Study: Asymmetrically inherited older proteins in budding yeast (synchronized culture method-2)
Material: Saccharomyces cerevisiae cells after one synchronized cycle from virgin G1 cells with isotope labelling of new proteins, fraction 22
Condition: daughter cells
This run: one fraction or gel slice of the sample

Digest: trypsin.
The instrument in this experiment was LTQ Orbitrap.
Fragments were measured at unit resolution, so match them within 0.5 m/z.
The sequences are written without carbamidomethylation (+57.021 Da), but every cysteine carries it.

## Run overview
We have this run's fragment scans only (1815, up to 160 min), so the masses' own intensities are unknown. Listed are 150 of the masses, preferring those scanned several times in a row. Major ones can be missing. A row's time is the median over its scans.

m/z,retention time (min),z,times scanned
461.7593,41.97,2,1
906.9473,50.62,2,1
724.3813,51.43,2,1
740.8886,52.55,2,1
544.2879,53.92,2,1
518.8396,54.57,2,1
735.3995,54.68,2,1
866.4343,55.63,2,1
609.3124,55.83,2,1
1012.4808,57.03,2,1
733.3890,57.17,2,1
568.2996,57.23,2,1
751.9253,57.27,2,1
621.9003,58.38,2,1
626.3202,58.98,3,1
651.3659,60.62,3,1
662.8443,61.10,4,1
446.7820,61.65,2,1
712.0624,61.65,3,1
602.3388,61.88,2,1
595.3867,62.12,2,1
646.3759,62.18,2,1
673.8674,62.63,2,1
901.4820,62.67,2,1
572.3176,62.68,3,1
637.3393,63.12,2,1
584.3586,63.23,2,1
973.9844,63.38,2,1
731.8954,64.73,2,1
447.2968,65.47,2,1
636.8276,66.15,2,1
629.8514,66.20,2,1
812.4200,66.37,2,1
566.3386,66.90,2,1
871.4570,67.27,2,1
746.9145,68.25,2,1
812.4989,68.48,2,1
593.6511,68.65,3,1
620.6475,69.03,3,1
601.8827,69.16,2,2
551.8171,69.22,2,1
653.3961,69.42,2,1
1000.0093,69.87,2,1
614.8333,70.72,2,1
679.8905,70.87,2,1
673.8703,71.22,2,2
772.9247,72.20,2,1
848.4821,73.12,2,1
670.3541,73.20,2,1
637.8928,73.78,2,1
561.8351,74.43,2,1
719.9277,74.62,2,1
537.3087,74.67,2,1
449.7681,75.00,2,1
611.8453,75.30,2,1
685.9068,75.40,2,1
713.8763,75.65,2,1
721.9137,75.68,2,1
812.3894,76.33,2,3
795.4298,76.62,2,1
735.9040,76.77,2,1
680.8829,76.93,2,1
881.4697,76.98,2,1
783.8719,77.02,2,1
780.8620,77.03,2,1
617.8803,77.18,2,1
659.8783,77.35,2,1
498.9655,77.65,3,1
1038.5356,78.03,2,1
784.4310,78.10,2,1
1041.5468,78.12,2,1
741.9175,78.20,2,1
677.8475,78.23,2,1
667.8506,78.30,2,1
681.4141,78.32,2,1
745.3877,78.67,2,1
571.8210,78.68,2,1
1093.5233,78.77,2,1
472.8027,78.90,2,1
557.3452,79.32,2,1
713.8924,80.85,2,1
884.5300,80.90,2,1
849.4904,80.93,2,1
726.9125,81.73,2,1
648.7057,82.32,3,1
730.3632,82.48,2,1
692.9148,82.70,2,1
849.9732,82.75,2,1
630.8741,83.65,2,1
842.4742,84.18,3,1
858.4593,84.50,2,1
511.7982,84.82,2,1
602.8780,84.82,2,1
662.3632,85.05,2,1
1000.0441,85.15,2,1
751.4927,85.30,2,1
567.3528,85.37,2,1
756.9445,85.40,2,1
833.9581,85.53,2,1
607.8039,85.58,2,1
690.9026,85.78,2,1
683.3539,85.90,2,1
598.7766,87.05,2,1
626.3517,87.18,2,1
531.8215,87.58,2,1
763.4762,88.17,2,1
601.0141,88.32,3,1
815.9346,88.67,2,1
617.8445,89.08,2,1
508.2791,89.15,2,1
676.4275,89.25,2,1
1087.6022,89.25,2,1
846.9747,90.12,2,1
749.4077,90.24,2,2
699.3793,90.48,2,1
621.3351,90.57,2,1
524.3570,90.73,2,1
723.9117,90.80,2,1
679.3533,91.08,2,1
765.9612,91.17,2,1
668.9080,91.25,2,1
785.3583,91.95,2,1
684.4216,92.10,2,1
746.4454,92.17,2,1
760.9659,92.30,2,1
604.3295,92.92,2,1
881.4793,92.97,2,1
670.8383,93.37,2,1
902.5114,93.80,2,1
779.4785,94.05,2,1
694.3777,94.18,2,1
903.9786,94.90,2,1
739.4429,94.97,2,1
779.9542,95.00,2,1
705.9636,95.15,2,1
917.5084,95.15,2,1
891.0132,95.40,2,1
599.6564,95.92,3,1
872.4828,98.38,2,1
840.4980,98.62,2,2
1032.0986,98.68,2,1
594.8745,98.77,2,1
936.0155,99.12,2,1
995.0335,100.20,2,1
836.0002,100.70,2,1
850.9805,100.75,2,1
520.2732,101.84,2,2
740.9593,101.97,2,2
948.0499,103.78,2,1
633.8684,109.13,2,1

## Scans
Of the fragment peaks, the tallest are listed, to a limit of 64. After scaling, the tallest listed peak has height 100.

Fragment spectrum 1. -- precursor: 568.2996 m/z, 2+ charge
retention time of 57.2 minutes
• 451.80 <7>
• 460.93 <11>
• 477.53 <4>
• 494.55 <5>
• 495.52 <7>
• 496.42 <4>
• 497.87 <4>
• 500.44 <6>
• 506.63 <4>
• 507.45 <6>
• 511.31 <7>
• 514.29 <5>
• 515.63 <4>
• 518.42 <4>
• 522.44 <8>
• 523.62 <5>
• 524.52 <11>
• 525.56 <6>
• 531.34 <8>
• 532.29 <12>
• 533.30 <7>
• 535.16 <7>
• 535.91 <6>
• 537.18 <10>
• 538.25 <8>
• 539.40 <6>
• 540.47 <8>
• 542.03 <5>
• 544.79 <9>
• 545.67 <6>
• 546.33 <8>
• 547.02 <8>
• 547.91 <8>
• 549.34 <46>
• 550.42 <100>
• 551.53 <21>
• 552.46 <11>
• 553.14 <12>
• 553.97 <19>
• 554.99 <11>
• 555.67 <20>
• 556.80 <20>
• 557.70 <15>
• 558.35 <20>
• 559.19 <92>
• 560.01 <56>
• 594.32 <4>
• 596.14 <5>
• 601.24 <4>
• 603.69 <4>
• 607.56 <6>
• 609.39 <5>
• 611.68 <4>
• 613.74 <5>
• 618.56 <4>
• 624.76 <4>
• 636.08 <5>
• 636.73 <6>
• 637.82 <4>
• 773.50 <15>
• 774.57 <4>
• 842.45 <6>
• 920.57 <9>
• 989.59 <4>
Fragment annotation:
773.50: y6
920.57: y7 +F
460.93: y7++
601.24: b5
842.45: b7 +QI
989.59: b8 +F
559.19: parent-H2O++
774.57: y6 13C
Best match: NTFHTQIFK
Match confidence: firm
Next best: none found
From: NAD-specific glutamate dehydrogenase (GDH2, P33327)

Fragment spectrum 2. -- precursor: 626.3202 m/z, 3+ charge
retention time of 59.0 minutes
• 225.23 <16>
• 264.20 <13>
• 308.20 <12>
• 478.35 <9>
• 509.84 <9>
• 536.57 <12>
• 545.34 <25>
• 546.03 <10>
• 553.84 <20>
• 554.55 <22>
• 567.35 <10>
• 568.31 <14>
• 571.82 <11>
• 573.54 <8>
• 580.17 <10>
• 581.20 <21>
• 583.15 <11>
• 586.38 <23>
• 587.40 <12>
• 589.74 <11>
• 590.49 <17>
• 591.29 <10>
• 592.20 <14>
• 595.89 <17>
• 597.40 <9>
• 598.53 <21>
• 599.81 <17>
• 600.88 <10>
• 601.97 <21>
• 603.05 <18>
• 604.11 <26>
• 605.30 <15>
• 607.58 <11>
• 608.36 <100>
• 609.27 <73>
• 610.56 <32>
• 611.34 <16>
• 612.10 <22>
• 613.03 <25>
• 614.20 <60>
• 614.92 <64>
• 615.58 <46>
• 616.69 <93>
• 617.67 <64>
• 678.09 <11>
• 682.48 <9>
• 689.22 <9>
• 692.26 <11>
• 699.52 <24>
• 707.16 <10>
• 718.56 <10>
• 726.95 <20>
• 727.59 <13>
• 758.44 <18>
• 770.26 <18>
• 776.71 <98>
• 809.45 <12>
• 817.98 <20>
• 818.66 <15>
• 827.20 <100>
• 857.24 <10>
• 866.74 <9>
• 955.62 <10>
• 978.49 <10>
Fragment annotation:
586.38: y5
699.52: y6 +L
955.62: y9 +NAA
592.20: y12++ +GGI
726.95: y15++ +AAQ
776.71: y16++ +V
827.20: y17++ +T
225.23: b2 +SH
567.35: b6
809.45: b9 +QGG
554.55: b12++ +INA
568.31: y5-H2O
308.20: b3-H2O
478.35: y9++ or b5-H2O
587.40: y5 13C
Best match: SHTVAAQGGINAALGNMHK
Match confidence: firm
Next best: none found
From: Succinate dehydrogenase [ubiquinone] flavoprotein subunit, mitochondrial (SDH1, Q00711)

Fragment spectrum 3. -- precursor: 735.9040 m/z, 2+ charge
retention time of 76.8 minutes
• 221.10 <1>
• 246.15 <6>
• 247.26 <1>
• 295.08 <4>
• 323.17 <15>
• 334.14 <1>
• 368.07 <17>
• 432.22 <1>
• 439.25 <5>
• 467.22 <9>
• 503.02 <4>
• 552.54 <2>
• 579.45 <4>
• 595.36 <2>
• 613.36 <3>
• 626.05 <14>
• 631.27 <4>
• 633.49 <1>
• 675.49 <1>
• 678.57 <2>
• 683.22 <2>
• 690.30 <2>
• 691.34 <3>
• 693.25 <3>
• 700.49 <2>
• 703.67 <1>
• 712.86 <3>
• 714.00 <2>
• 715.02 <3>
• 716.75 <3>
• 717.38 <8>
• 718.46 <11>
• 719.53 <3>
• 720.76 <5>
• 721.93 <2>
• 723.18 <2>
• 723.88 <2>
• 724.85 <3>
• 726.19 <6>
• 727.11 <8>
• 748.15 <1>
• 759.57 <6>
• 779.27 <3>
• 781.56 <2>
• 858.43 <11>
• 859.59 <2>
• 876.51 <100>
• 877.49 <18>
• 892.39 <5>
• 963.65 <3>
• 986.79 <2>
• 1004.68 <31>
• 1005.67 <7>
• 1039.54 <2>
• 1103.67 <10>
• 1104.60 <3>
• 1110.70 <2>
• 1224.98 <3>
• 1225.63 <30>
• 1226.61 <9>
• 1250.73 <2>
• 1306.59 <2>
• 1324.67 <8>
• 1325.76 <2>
Fragment annotation:
246.15: y2 +VK
432.22: y4 +AD
579.45: y5 +F
876.51: y8 +PTV
1004.68: y9 +K
503.02: y9++
1103.67: y10 +V
1250.73: y11 +F
626.05: y11++
221.10: b2 +GY
368.07: b3 +F
467.22: b4 +V
595.36: b5 +K
892.39: b8 +PTV
1039.54: b9 +F
1110.70: b10 +A
1225.63: b11 +D
1324.67: b12 +V
858.43: y8-H2O
439.25: a4
859.59: y8-H2O 13C
877.49: y8 13C
1005.67: y9 13C
1104.60: y10 13C
1226.61: b11 13C
1325.76: b12 13C
Best match: GYFVKPTVFADVK
Match confidence: firm
Next best: none found
From: Aldehyde dehydrogenase 5, mitochondrial (ALD5, P40047)

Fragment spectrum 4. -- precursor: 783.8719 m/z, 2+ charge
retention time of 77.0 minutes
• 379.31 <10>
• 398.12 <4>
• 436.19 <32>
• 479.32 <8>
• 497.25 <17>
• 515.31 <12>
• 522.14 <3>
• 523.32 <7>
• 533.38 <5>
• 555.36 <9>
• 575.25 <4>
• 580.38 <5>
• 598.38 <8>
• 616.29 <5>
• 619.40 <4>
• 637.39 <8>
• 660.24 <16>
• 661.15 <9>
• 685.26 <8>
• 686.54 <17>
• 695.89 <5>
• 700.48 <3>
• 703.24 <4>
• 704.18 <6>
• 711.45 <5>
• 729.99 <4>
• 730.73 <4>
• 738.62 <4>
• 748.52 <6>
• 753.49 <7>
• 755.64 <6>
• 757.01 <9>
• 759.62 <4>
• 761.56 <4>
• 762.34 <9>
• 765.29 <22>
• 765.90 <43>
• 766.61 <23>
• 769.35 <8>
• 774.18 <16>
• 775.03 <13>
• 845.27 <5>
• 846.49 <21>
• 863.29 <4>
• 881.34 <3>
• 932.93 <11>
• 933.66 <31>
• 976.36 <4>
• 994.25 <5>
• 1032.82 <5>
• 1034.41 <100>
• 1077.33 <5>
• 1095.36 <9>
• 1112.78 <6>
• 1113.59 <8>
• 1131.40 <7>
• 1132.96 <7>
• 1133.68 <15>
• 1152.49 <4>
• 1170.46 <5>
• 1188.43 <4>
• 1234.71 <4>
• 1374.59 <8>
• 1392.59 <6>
Fragment annotation:
555.36: y5
686.54: y6 +M
846.49: y7 +C
933.66: y8 +S
1034.41: y9 +T
1133.68: y10 +V
1234.71: y11 +T
533.38: b6
881.34: b9 +TSC
515.31: b6-H2O
616.29: b7-H2O
Best match: TGSSTVTSCMLGGFR[Label:13C(6)]
Match confidence: firm
Next best: none found
From: GTP cyclohydrolase 1 (FOL2, P51601)

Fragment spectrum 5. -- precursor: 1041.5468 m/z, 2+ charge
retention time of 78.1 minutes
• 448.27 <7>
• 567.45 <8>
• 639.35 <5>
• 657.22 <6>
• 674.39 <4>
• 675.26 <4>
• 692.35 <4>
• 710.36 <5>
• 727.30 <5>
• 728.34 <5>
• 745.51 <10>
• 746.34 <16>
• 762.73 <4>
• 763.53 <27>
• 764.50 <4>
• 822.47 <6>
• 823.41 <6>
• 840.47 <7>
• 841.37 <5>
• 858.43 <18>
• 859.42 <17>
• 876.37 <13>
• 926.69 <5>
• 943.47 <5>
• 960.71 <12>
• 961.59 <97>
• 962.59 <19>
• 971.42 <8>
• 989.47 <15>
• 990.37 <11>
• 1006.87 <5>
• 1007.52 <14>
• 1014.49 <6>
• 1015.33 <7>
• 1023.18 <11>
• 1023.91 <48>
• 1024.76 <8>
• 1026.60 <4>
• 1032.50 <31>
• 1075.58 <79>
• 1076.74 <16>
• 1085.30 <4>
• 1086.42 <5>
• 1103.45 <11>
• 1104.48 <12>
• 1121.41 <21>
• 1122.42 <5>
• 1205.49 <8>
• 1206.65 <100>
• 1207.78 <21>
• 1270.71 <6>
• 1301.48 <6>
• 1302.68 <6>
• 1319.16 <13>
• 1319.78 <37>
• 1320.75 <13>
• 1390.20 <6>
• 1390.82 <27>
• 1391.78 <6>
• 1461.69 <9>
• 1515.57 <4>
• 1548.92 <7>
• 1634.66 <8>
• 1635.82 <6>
Fragment annotation:
567.45: y5
763.53: y7 +PV
961.59: y9 +PT
1075.58: y10 +N
1206.65: y11 +M
1319.78: y12 +I
1390.82: y13 +A
1461.69: y14 +A
1548.92: y15 +S
692.35: b8
876.37: b10 +AI
1007.52: b11 +M
1121.41: b12 +N
1515.57: b16
943.47: y9-H2O
674.39: b8-H2O
675.26: b8-NH3
746.34: b9-NH3
858.43: b10-H2O
989.47: b11-H2O
1103.45: b12-H2O
1104.48: b12-NH3
1301.48: b14-H2O
745.51: y7-H2O or b9-H2O
1032.50: parent-H2O++
764.50: y7 13C
962.59: y9 13C
1076.74: y10 13C
1122.42: b12 13C
1207.78: y11 13C
1320.75: y12 13C
1391.78: y13 13C
Best match: QGSSSSSAAIMNPTPVLTVTK[Label:13C(6)]
Match confidence: firm
Next best: none found
From: Serine/threonine-protein phosphatase 2A 56 kDa regulatory subunit delta isoform (RTS1, P38903)

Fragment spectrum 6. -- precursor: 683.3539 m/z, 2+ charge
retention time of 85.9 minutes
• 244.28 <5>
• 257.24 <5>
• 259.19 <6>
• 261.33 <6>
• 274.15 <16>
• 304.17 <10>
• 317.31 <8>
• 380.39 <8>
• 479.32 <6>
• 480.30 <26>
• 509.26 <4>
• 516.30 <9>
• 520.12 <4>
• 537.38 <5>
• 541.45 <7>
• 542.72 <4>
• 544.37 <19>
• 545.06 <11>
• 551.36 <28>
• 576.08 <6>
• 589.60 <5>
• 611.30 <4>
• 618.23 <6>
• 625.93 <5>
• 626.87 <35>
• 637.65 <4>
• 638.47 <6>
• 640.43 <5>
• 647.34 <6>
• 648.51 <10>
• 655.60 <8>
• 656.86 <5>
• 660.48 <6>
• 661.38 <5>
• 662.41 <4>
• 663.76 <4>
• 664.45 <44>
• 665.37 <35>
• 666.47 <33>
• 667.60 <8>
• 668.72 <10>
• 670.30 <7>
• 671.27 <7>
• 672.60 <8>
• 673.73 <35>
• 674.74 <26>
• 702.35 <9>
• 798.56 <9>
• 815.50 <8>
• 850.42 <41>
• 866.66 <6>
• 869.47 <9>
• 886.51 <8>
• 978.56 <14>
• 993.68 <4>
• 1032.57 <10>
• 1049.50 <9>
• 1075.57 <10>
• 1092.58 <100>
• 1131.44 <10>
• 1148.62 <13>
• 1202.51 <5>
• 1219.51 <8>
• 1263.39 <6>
Fragment annotation:
317.31: y3 +VAK
480.30: y4 +Y
551.36: y5 +A
664.45: y6 +L
850.42: y7 +W
978.56: y8 +Q
1092.58: y9 +N
626.87: y10++ +C
274.15: b2 +IC
516.30: b4 +NQ
702.35: b5 +W
815.50: b6 +L
886.51: b7 +A
1049.50: b8 +Y
1148.62: b9 +V
1219.51: b10 +A
647.34: y6-NH3
1075.57: y9-NH3
869.47: b7-NH3
1032.57: b8-NH3
1202.51: b10-NH3
Best match: ICNQWLAYVAK
Match confidence: firm
Next best: none found
From: Pescadillo homolog (NOP7, P53261)

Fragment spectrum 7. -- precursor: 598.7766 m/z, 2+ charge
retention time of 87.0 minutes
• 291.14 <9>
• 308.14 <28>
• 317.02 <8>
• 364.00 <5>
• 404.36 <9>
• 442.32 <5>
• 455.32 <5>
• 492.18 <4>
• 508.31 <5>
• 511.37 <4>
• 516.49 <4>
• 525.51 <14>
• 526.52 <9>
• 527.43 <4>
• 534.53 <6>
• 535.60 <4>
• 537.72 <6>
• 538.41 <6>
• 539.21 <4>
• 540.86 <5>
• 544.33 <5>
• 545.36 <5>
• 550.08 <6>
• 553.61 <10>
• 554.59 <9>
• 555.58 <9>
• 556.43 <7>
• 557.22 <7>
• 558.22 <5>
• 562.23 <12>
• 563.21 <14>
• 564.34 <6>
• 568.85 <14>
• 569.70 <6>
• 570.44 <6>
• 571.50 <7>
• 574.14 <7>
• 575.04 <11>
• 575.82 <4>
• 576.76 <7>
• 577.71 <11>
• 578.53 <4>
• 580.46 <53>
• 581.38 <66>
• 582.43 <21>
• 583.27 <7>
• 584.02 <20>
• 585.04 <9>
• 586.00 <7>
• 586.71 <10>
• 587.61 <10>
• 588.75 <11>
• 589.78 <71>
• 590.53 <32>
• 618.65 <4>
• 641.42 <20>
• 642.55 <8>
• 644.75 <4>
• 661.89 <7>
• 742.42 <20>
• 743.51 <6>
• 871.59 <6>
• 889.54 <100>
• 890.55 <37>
Fragment annotation:
544.33: y4
641.42: y5 +P
742.42: y6 +T
889.54: y7 +F
525.51: y8++ +C
308.14: b2 +FC
455.32: b3 +F
538.41: b4-H2O
589.78: parent-H2O++
642.55: y5 13C
743.51: y6 13C
890.55: y7 13C
Best match: FCFTPFYSK
Match confidence: firm
Next best: none found
From: Protein ERP5 (ERP5, P38819)

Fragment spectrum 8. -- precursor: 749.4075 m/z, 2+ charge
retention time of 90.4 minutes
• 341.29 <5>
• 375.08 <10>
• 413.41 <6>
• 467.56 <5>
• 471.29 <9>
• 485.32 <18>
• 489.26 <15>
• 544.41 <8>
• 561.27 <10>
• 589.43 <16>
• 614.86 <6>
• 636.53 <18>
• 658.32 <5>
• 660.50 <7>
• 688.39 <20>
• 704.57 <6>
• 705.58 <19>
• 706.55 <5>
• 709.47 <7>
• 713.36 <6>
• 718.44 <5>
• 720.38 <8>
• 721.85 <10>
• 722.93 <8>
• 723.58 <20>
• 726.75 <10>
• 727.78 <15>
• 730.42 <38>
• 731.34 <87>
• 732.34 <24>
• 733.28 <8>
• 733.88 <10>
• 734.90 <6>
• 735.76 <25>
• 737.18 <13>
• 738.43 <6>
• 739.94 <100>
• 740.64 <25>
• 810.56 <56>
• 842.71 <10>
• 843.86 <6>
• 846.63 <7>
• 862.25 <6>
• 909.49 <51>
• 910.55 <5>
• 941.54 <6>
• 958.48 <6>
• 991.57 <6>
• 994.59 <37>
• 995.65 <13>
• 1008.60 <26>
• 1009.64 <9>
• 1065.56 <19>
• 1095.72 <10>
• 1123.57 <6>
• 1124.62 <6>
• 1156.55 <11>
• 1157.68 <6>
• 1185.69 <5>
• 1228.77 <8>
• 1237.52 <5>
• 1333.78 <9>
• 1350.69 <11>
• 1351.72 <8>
Fragment annotation:
375.08: y3 +TVR
489.26: y4 +N
636.53: y5 +F
723.58: y6 +S
810.56: y7 +S
909.49: y8 +V
1008.60: y9 +V
1065.56: y10 +G
1228.77: y11 +Y
614.86: y11++
589.43: b6
688.39: b7 +V
1123.57: b11
471.29: y4-H2O
561.27: a6
660.50: a7
739.94: parent-H2O++
910.55: y8 13C
Best match: VGIYGVVSSFNTVR
Match confidence: firm
Next best: none found
From: Retrograde regulation protein 2 (RTG2, P32608)

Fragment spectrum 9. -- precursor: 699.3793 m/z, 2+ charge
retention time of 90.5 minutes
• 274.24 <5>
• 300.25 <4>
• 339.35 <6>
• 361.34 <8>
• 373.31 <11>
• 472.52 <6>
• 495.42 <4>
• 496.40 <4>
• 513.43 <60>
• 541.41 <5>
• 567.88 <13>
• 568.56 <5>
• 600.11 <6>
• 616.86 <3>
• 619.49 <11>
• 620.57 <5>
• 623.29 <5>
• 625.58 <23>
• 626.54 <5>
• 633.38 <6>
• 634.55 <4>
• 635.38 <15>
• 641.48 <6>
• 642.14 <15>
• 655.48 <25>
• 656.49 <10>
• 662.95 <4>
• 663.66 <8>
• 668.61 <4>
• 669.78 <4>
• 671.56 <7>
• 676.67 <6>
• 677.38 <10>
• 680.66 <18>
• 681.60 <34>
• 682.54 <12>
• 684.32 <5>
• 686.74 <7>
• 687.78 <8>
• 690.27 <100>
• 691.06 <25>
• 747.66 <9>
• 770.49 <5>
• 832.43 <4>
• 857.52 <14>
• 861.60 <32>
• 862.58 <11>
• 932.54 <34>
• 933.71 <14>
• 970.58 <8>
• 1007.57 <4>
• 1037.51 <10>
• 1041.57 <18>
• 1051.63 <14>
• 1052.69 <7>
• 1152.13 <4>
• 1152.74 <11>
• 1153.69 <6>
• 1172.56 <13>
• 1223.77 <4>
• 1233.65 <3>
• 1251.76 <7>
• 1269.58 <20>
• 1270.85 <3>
Fragment annotation:
361.34: y3 +TLK
623.29: y5 +FD
770.49: y6 +F
857.52: y7 +S
970.58: y8 +L
1041.57: y9 +A
1172.56: y10 +M
1269.58: y11 +P
635.38: y11++
541.41: b5
1037.51: b9
1233.65: b11-H2O
690.27: parent-H2O++
Best match: KPMALSFFDTLK
Match confidence: firm
Next best: none found
From: Methylthioribulose-1-phosphate dehydratase (MDE1, P47095)

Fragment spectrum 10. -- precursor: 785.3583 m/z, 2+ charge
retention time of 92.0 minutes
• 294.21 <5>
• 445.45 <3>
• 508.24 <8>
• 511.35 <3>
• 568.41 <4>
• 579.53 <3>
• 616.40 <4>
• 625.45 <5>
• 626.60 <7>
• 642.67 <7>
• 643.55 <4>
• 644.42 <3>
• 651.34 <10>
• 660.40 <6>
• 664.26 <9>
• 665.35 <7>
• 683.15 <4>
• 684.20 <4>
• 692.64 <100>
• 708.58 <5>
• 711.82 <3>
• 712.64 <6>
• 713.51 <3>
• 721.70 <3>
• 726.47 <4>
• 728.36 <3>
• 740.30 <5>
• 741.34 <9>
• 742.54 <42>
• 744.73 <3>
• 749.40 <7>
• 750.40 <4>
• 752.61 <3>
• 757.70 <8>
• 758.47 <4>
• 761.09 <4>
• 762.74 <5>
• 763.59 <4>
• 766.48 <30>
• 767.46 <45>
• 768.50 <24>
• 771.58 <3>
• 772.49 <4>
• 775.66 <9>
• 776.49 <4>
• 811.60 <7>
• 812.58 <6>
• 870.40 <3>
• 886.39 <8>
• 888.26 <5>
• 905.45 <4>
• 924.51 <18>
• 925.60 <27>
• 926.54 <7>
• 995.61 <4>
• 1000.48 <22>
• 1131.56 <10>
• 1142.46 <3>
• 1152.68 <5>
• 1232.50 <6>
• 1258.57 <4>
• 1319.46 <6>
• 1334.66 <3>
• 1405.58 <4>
Fragment annotation:
294.21: y2 +FK
508.24: y4 +TI
726.47: y6 +FA
886.39: y7 +C
1000.48: y8 +N
1131.56: y9 +M
1232.50: y10 +T
660.40: y11++ +S
684.20: b6
651.34: y11-H2O++
1258.57: b11-H2O
1405.58: b12-H2O
Best match: YSSTMNCFATIFK
Match confidence: good
Next best: none found
From: Tricarboxylate transport protein (CTP1, P38152)

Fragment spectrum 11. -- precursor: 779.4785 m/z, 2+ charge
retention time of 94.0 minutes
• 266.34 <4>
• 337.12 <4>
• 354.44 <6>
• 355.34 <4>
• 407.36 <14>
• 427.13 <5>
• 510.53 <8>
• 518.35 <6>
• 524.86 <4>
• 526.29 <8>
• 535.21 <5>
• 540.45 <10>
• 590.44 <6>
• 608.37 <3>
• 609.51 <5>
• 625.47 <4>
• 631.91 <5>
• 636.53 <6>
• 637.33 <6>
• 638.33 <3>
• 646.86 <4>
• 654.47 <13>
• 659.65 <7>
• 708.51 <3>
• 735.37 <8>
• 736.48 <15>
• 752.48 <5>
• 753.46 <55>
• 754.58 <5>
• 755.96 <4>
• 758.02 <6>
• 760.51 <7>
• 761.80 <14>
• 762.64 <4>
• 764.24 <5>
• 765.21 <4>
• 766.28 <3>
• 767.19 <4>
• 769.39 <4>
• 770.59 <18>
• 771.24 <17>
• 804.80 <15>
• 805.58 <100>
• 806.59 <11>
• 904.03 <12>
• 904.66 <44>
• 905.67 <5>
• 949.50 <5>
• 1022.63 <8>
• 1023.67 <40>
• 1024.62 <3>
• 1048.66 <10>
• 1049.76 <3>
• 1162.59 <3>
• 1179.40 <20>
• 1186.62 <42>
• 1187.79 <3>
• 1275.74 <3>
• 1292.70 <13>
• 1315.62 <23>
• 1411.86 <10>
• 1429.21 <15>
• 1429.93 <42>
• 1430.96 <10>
Fragment annotation:
266.34: y2 +LK[Label:13C(6)]
510.53: y4 +MI
609.51: y5 +V
708.51: y6 +V
805.58: y7 +P
904.66: y8 +V
654.47: b5
753.46: b6 +V
949.50: b8 +PV
1048.66: b9 +V
1292.70: b11 +MI
636.53: b5-H2O
735.37: b6-H2O
736.48: b6-NH3
1162.59: b10-NH3
1275.74: b11-NH3
770.59: parent-H2O++
754.58: b6 13C
806.59: y7 13C
905.67: y8 13C
1049.76: b9 13C
Best match: K[Label:13C(6)]NEYLVPVVMILK[Label:13C(6)]
Match confidence: firm
Next best: none found
From: DNA-directed RNA polymerase I subunit RPA135 (RPA135, P22138)

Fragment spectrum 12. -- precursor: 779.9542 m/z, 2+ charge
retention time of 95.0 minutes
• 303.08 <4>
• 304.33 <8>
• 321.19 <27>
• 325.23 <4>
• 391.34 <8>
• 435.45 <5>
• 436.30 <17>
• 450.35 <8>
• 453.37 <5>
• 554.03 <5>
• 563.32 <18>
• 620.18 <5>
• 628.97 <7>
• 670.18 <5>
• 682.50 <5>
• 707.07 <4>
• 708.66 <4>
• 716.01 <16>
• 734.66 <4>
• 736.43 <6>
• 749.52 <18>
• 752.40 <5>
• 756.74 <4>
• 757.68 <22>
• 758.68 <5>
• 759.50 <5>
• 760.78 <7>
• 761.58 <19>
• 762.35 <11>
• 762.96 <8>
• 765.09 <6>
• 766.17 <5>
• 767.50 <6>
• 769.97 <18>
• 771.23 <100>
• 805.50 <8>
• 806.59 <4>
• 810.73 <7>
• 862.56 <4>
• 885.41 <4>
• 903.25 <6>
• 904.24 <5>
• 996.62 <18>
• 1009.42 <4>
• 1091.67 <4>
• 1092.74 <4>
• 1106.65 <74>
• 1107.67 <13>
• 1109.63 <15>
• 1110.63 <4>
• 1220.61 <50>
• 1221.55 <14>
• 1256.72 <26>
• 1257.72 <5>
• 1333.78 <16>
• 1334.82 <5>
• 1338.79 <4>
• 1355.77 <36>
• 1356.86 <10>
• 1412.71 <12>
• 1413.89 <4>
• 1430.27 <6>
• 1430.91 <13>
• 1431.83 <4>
Fragment annotation:
303.08: y3 +VGK
450.35: y4 +F
563.32: y5 +L
749.52: y7 +GE
862.56: y8 +L
1106.65: y10 +PF
554.03: y10++
1220.61: y11 +N
1333.78: y12 +L
1430.91: y13 +P
716.01: y13++
453.37: b4
996.62: b9
1109.63: b10 +L
1256.72: b11 +F
1355.77: b12 +V
1412.71: b13 +G
321.19: b3-H2O
435.45: b4-H2O
436.30: b4-NH3
1091.67: b10-H2O
1092.74: b10-NH3
1338.79: b12-NH3
771.23: parent-H2O++
1107.67: y10 13C
1110.63: b10 13C
1221.55: y11 13C
1257.72: b11 13C
1334.82: y12 13C
1356.86: b12 13C
1431.83: y13 13C
Best match: KPLNPFLGELFVGK
Match confidence: firm
Next best: none found
From: Oxysterol-binding protein homolog 4 (KES1, P35844)

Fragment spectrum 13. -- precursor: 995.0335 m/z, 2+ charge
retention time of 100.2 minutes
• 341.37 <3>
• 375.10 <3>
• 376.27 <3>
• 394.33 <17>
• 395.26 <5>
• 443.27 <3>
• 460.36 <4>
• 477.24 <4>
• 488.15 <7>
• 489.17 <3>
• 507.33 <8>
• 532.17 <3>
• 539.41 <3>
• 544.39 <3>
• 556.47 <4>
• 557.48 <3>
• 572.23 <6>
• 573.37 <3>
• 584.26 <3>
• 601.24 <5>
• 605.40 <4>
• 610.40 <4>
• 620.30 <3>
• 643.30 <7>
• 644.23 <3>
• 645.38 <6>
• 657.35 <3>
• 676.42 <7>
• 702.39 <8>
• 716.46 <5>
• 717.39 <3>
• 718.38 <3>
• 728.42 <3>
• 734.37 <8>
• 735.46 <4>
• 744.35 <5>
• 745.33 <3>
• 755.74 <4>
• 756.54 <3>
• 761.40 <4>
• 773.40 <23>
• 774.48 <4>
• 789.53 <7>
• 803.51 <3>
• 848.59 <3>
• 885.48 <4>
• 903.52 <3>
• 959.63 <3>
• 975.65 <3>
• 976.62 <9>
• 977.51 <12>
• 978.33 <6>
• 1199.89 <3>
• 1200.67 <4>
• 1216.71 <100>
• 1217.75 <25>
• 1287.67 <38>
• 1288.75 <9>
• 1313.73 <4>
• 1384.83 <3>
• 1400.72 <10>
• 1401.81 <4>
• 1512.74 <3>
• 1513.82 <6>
Fragment annotation:
477.24: y4
605.40: y5 +Q
676.42: y6 +A
789.53: y7 +L
959.63: y9 +GI
1216.71: y11 +PC
1287.67: y12 +A
1400.72: y13 +L
1513.82: y14 +L
702.39: b6
773.40: b7 +A
1200.67: b11
1313.73: b12 +L
1384.83: b13 +A
1512.74: b14 +Q
885.48: y8-NH3
572.23: b5-NH3
774.48: b7 13C
1217.75: y11 13C
1288.75: y12 13C
1401.81: y13 13C
Best match: YALQLLAPCGILAQTSNR
Match confidence: firm
Next best: none found
From: RuvB-like protein 1 (RVB1, Q03940)

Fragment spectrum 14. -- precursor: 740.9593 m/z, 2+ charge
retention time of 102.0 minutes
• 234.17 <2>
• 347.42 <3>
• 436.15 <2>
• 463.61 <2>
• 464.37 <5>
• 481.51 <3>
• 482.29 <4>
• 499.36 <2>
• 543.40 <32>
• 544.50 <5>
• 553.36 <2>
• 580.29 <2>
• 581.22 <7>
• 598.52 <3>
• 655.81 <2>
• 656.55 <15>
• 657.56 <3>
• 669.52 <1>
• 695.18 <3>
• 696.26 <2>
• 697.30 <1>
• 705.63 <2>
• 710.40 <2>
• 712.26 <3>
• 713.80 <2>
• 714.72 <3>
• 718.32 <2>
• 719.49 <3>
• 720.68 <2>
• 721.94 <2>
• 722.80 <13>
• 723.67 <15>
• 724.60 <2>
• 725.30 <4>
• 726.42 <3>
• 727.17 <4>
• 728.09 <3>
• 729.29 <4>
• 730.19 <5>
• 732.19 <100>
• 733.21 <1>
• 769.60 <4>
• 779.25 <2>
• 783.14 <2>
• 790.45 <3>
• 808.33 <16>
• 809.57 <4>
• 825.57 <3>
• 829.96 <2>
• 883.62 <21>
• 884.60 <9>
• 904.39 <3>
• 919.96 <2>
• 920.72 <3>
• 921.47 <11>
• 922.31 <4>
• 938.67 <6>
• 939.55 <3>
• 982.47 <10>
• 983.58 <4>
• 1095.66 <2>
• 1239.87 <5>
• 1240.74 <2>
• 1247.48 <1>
Fragment annotation:
234.17: y2 +SK
347.42: y3 +I
543.40: y5 +PV
656.55: y6 +I
769.60: y7 +I
883.62: y8 +N
1239.87: y12
499.36: b5
598.52: b6 +V
825.57: b8 +NI
938.67: b9 +I
482.29: b5-NH3
920.72: b9-H2O
921.47: b9-NH3
732.19: parent-H2O++
544.50: y5 13C
657.56: y6 13C
884.60: y8 13C
922.31: b9-NH3 13C
939.55: b9 13C
1240.74: y12 13C
Best match: QLGSLVNIIPVISK
Match confidence: firm
Next best: none found
From: Cell division control protein 11 (CDC11, P32458)

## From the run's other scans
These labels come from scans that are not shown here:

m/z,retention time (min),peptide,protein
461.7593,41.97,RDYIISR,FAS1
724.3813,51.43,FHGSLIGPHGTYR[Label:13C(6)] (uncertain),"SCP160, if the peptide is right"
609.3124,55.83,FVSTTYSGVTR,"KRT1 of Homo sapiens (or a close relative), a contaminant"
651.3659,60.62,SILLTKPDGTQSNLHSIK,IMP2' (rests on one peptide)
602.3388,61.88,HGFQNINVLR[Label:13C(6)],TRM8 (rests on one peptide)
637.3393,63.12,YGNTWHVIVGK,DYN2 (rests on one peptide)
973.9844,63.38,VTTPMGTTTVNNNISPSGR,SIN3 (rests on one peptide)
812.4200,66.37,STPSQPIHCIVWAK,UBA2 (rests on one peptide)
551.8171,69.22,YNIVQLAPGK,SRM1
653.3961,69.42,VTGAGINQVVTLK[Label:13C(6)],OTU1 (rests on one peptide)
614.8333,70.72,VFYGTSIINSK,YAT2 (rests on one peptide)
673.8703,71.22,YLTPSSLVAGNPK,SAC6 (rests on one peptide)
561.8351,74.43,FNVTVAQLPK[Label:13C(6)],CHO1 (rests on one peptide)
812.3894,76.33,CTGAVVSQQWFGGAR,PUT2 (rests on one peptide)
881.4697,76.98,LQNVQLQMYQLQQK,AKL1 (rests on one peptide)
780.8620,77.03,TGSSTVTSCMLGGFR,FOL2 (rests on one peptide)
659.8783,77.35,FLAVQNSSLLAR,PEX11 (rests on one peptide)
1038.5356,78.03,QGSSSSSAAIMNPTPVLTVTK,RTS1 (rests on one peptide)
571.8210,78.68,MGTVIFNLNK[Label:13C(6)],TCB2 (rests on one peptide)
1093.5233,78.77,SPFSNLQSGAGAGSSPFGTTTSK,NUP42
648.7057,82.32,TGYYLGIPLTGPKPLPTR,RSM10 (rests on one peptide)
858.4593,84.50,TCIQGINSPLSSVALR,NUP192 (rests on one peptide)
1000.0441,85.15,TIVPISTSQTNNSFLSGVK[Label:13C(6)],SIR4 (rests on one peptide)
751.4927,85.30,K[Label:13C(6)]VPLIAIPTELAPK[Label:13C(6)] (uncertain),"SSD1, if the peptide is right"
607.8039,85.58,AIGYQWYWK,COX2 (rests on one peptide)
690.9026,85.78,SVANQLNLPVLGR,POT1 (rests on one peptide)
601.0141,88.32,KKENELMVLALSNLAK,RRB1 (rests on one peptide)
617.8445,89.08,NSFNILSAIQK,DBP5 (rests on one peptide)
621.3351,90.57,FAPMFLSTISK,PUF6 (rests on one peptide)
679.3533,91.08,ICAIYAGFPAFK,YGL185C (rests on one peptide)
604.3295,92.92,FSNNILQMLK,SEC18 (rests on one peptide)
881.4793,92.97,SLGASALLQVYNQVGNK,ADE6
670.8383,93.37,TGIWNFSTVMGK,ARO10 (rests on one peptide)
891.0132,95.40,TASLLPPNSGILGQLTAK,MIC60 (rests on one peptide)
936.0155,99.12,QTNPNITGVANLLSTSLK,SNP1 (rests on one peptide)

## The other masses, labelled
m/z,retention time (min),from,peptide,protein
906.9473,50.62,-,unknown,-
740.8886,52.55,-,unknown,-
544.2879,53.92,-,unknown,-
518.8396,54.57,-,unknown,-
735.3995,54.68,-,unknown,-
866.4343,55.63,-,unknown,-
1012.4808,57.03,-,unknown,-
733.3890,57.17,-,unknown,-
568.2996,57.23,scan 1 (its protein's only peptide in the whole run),NTFHTQIFK,GDH2 (rests on one peptide)
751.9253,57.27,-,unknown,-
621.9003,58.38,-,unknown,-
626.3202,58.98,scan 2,SHTVAAQGGINAALGNMHK,SDH1
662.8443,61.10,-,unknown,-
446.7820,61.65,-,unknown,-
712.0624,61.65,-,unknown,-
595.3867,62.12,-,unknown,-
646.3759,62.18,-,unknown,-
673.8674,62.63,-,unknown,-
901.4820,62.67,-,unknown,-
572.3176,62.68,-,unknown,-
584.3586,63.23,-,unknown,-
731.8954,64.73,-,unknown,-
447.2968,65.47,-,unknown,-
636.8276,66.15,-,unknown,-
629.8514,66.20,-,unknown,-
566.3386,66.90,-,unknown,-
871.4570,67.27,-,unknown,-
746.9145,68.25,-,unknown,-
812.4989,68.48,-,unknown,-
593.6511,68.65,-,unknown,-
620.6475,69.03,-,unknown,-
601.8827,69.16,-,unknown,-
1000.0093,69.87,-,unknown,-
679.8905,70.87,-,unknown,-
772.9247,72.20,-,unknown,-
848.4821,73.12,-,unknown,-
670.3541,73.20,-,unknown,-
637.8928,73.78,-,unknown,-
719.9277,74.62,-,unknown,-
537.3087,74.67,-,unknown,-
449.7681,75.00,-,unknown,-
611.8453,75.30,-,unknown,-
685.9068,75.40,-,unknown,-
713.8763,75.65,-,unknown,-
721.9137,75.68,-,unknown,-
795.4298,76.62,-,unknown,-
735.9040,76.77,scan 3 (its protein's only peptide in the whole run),GYFVKPTVFADVK,ALD5 (rests on one peptide)
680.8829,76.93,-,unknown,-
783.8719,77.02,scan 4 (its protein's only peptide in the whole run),TGSSTVTSCMLGGFR[Label:13C(6)],FOL2 (rests on one peptide)
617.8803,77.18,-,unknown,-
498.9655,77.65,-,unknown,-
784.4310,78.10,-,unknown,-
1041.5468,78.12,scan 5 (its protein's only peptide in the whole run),QGSSSSSAAIMNPTPVLTVTK[Label:13C(6)],RTS1 (rests on one peptide)
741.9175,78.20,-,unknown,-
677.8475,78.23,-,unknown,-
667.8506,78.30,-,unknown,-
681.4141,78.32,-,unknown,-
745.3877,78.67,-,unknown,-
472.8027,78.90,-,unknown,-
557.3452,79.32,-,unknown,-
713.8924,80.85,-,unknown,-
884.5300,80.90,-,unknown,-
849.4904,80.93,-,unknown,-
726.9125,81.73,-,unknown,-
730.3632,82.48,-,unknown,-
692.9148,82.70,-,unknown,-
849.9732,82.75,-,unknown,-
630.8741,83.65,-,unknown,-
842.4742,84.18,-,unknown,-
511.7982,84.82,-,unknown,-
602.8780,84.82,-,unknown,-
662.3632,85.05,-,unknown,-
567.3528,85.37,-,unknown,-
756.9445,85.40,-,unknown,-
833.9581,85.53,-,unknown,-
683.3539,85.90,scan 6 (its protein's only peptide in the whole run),ICNQWLAYVAK,NOP7 (rests on one peptide)
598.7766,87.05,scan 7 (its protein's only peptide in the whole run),FCFTPFYSK,ERP5 (rests on one peptide)
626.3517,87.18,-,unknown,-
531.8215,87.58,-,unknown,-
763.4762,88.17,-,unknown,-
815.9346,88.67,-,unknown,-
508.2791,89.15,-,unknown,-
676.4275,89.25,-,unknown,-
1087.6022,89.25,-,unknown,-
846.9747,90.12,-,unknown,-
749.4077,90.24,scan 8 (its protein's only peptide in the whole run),VGIYGVVSSFNTVR,RTG2 (rests on one peptide)
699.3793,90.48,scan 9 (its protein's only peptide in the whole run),KPMALSFFDTLK,MDE1 (rests on one peptide)
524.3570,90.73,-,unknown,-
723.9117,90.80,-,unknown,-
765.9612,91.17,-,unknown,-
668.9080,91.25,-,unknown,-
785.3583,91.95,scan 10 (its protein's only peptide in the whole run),YSSTMNCFATIFK,CTP1 (rests on one peptide)
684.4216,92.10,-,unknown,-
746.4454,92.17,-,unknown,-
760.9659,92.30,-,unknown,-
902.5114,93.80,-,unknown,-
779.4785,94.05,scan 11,K[Label:13C(6)]NEYLVPVVMILK[Label:13C(6)],RPA135
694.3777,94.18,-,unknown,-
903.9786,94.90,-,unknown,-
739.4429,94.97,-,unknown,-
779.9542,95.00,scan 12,KPLNPFLGELFVGK,KES1
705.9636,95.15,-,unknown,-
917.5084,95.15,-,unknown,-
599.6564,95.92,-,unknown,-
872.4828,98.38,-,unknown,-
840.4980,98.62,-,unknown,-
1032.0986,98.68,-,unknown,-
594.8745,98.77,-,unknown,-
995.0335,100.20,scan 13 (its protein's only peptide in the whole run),YALQLLAPCGILAQTSNR,RVB1 (rests on one peptide)
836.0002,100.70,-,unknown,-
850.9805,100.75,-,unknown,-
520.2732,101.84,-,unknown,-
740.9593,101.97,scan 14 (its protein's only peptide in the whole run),QLGSLVNIIPVISK,CDC11 (rests on one peptide)
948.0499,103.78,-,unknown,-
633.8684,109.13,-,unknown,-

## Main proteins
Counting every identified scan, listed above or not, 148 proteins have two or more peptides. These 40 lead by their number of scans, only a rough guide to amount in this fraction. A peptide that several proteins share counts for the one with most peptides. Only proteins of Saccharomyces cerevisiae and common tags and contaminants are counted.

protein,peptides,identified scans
"Fructose-bisphosphate aldolase (FBA1, P14540)",3,40
"Large ribosomal subunit protein eL43A (RPL43A, P0CX25)",2,40
"Alcohol dehydrogenase 1 (ADH1, P00330)",2,33
"Glyceraldehyde-3-phosphate dehydrogenase 3 (TDH3, P00359) (or a close relative)",2,26
"Keratin, type II cytoskeletal 1 (KRT1, P04264, Homo sapiens), a common contaminant",8,16
"Pyruvate kinase 1 (CDC19, P00549)",2,10
"Small ribosomal subunit protein uS2B (RPS0B, P46654) (or a close relative)",2,8
"Large ribosomal subunit protein uL11A (RPL12A, P0CX53)",2,7
"Protein SCP160 (SCP160, P06105)",6,6
"Fatty acid synthase subunit beta (FAS1, P07149)",5,6
"Enolase 2 (ENO2, P00925)",2,6
"Acetyl-CoA carboxylase (ACC1, Q00955)",5,5
"Large ribosomal subunit protein uL4A (RPL4A, P10664)",4,5
"Non-selective voltage-gated ion channel 1 (POR1, P04840)",4,5
"Pentafunctional AROM polypeptide (ARO1, P08566)",4,4
"Fatty acid synthase subunit alpha (FAS2, P19097)",4,4
"EH domain-containing and endocytosis protein 1 (EDE1, P34216)",4,4
"Malate dehydrogenase, mitochondrial (MDH1, P17505)",4,4
"Putative proline--tRNA ligase YHR020W (YHR020W, P38708)",4,4
"5-methyltetrahydropteroyltriglutamate--homocysteine methyltransferase (MET6, P05694)",4,4
"Coatomer subunit alpha (COP1, P53622)",3,4
"Glycine--tRNA ligase 1, mitochondrial (GRS1, P38088)",3,4
"Mannose-1-phosphate guanyltransferase (PSA1, P41940)",3,4
"DNA-directed RNA polymerase I subunit RPA135 (RPA135, P22138)",3,4
"Eukaryotic translation initiation factor 2 subunit gamma (GCD11, P32481)",3,4
"Glycerol-1-phosphate phosphohydrolase 1 (GPP1, P41277)",3,4
"Phosphoglycerate kinase (PGK1, P00560)",3,4
"Elongation factor 3A (YEF3, P16521)",2,4
"Small ribosomal subunit protein eS4B (RPS4B, P0CX36)",2,4
"Cystathionine beta-synthase (CYS4, P32582)",3,3
"Oxysterol-binding protein homolog 4 (KES1, P35844)",3,3
"Small ribosomal subunit protein uS17A (RPS11A, P0CX47)",3,3
"Acetyl-coenzyme A synthetase 1 (ACS1, Q01574)",3,3
"Large ribosomal subunit protein eL8A (RPL8A, P17076)",3,3
"ATP-dependent RNA helicase SUB2 (SUB2, Q07478)",3,3
"Acetyl-CoA acetyltransferase (ERG10, P41338)",3,3
"Transcriptional modulator WTM1 (WTM1, Q12363)",3,3
"Heat shock protein 104 (HSP104, P31539)",3,3
"Catabolic L-serine/threonine dehydratase (CHA1, P25379)",3,3
"C-1-tetrahydrofolate synthase, cytoplasmic (ADE3, P07245)",3,3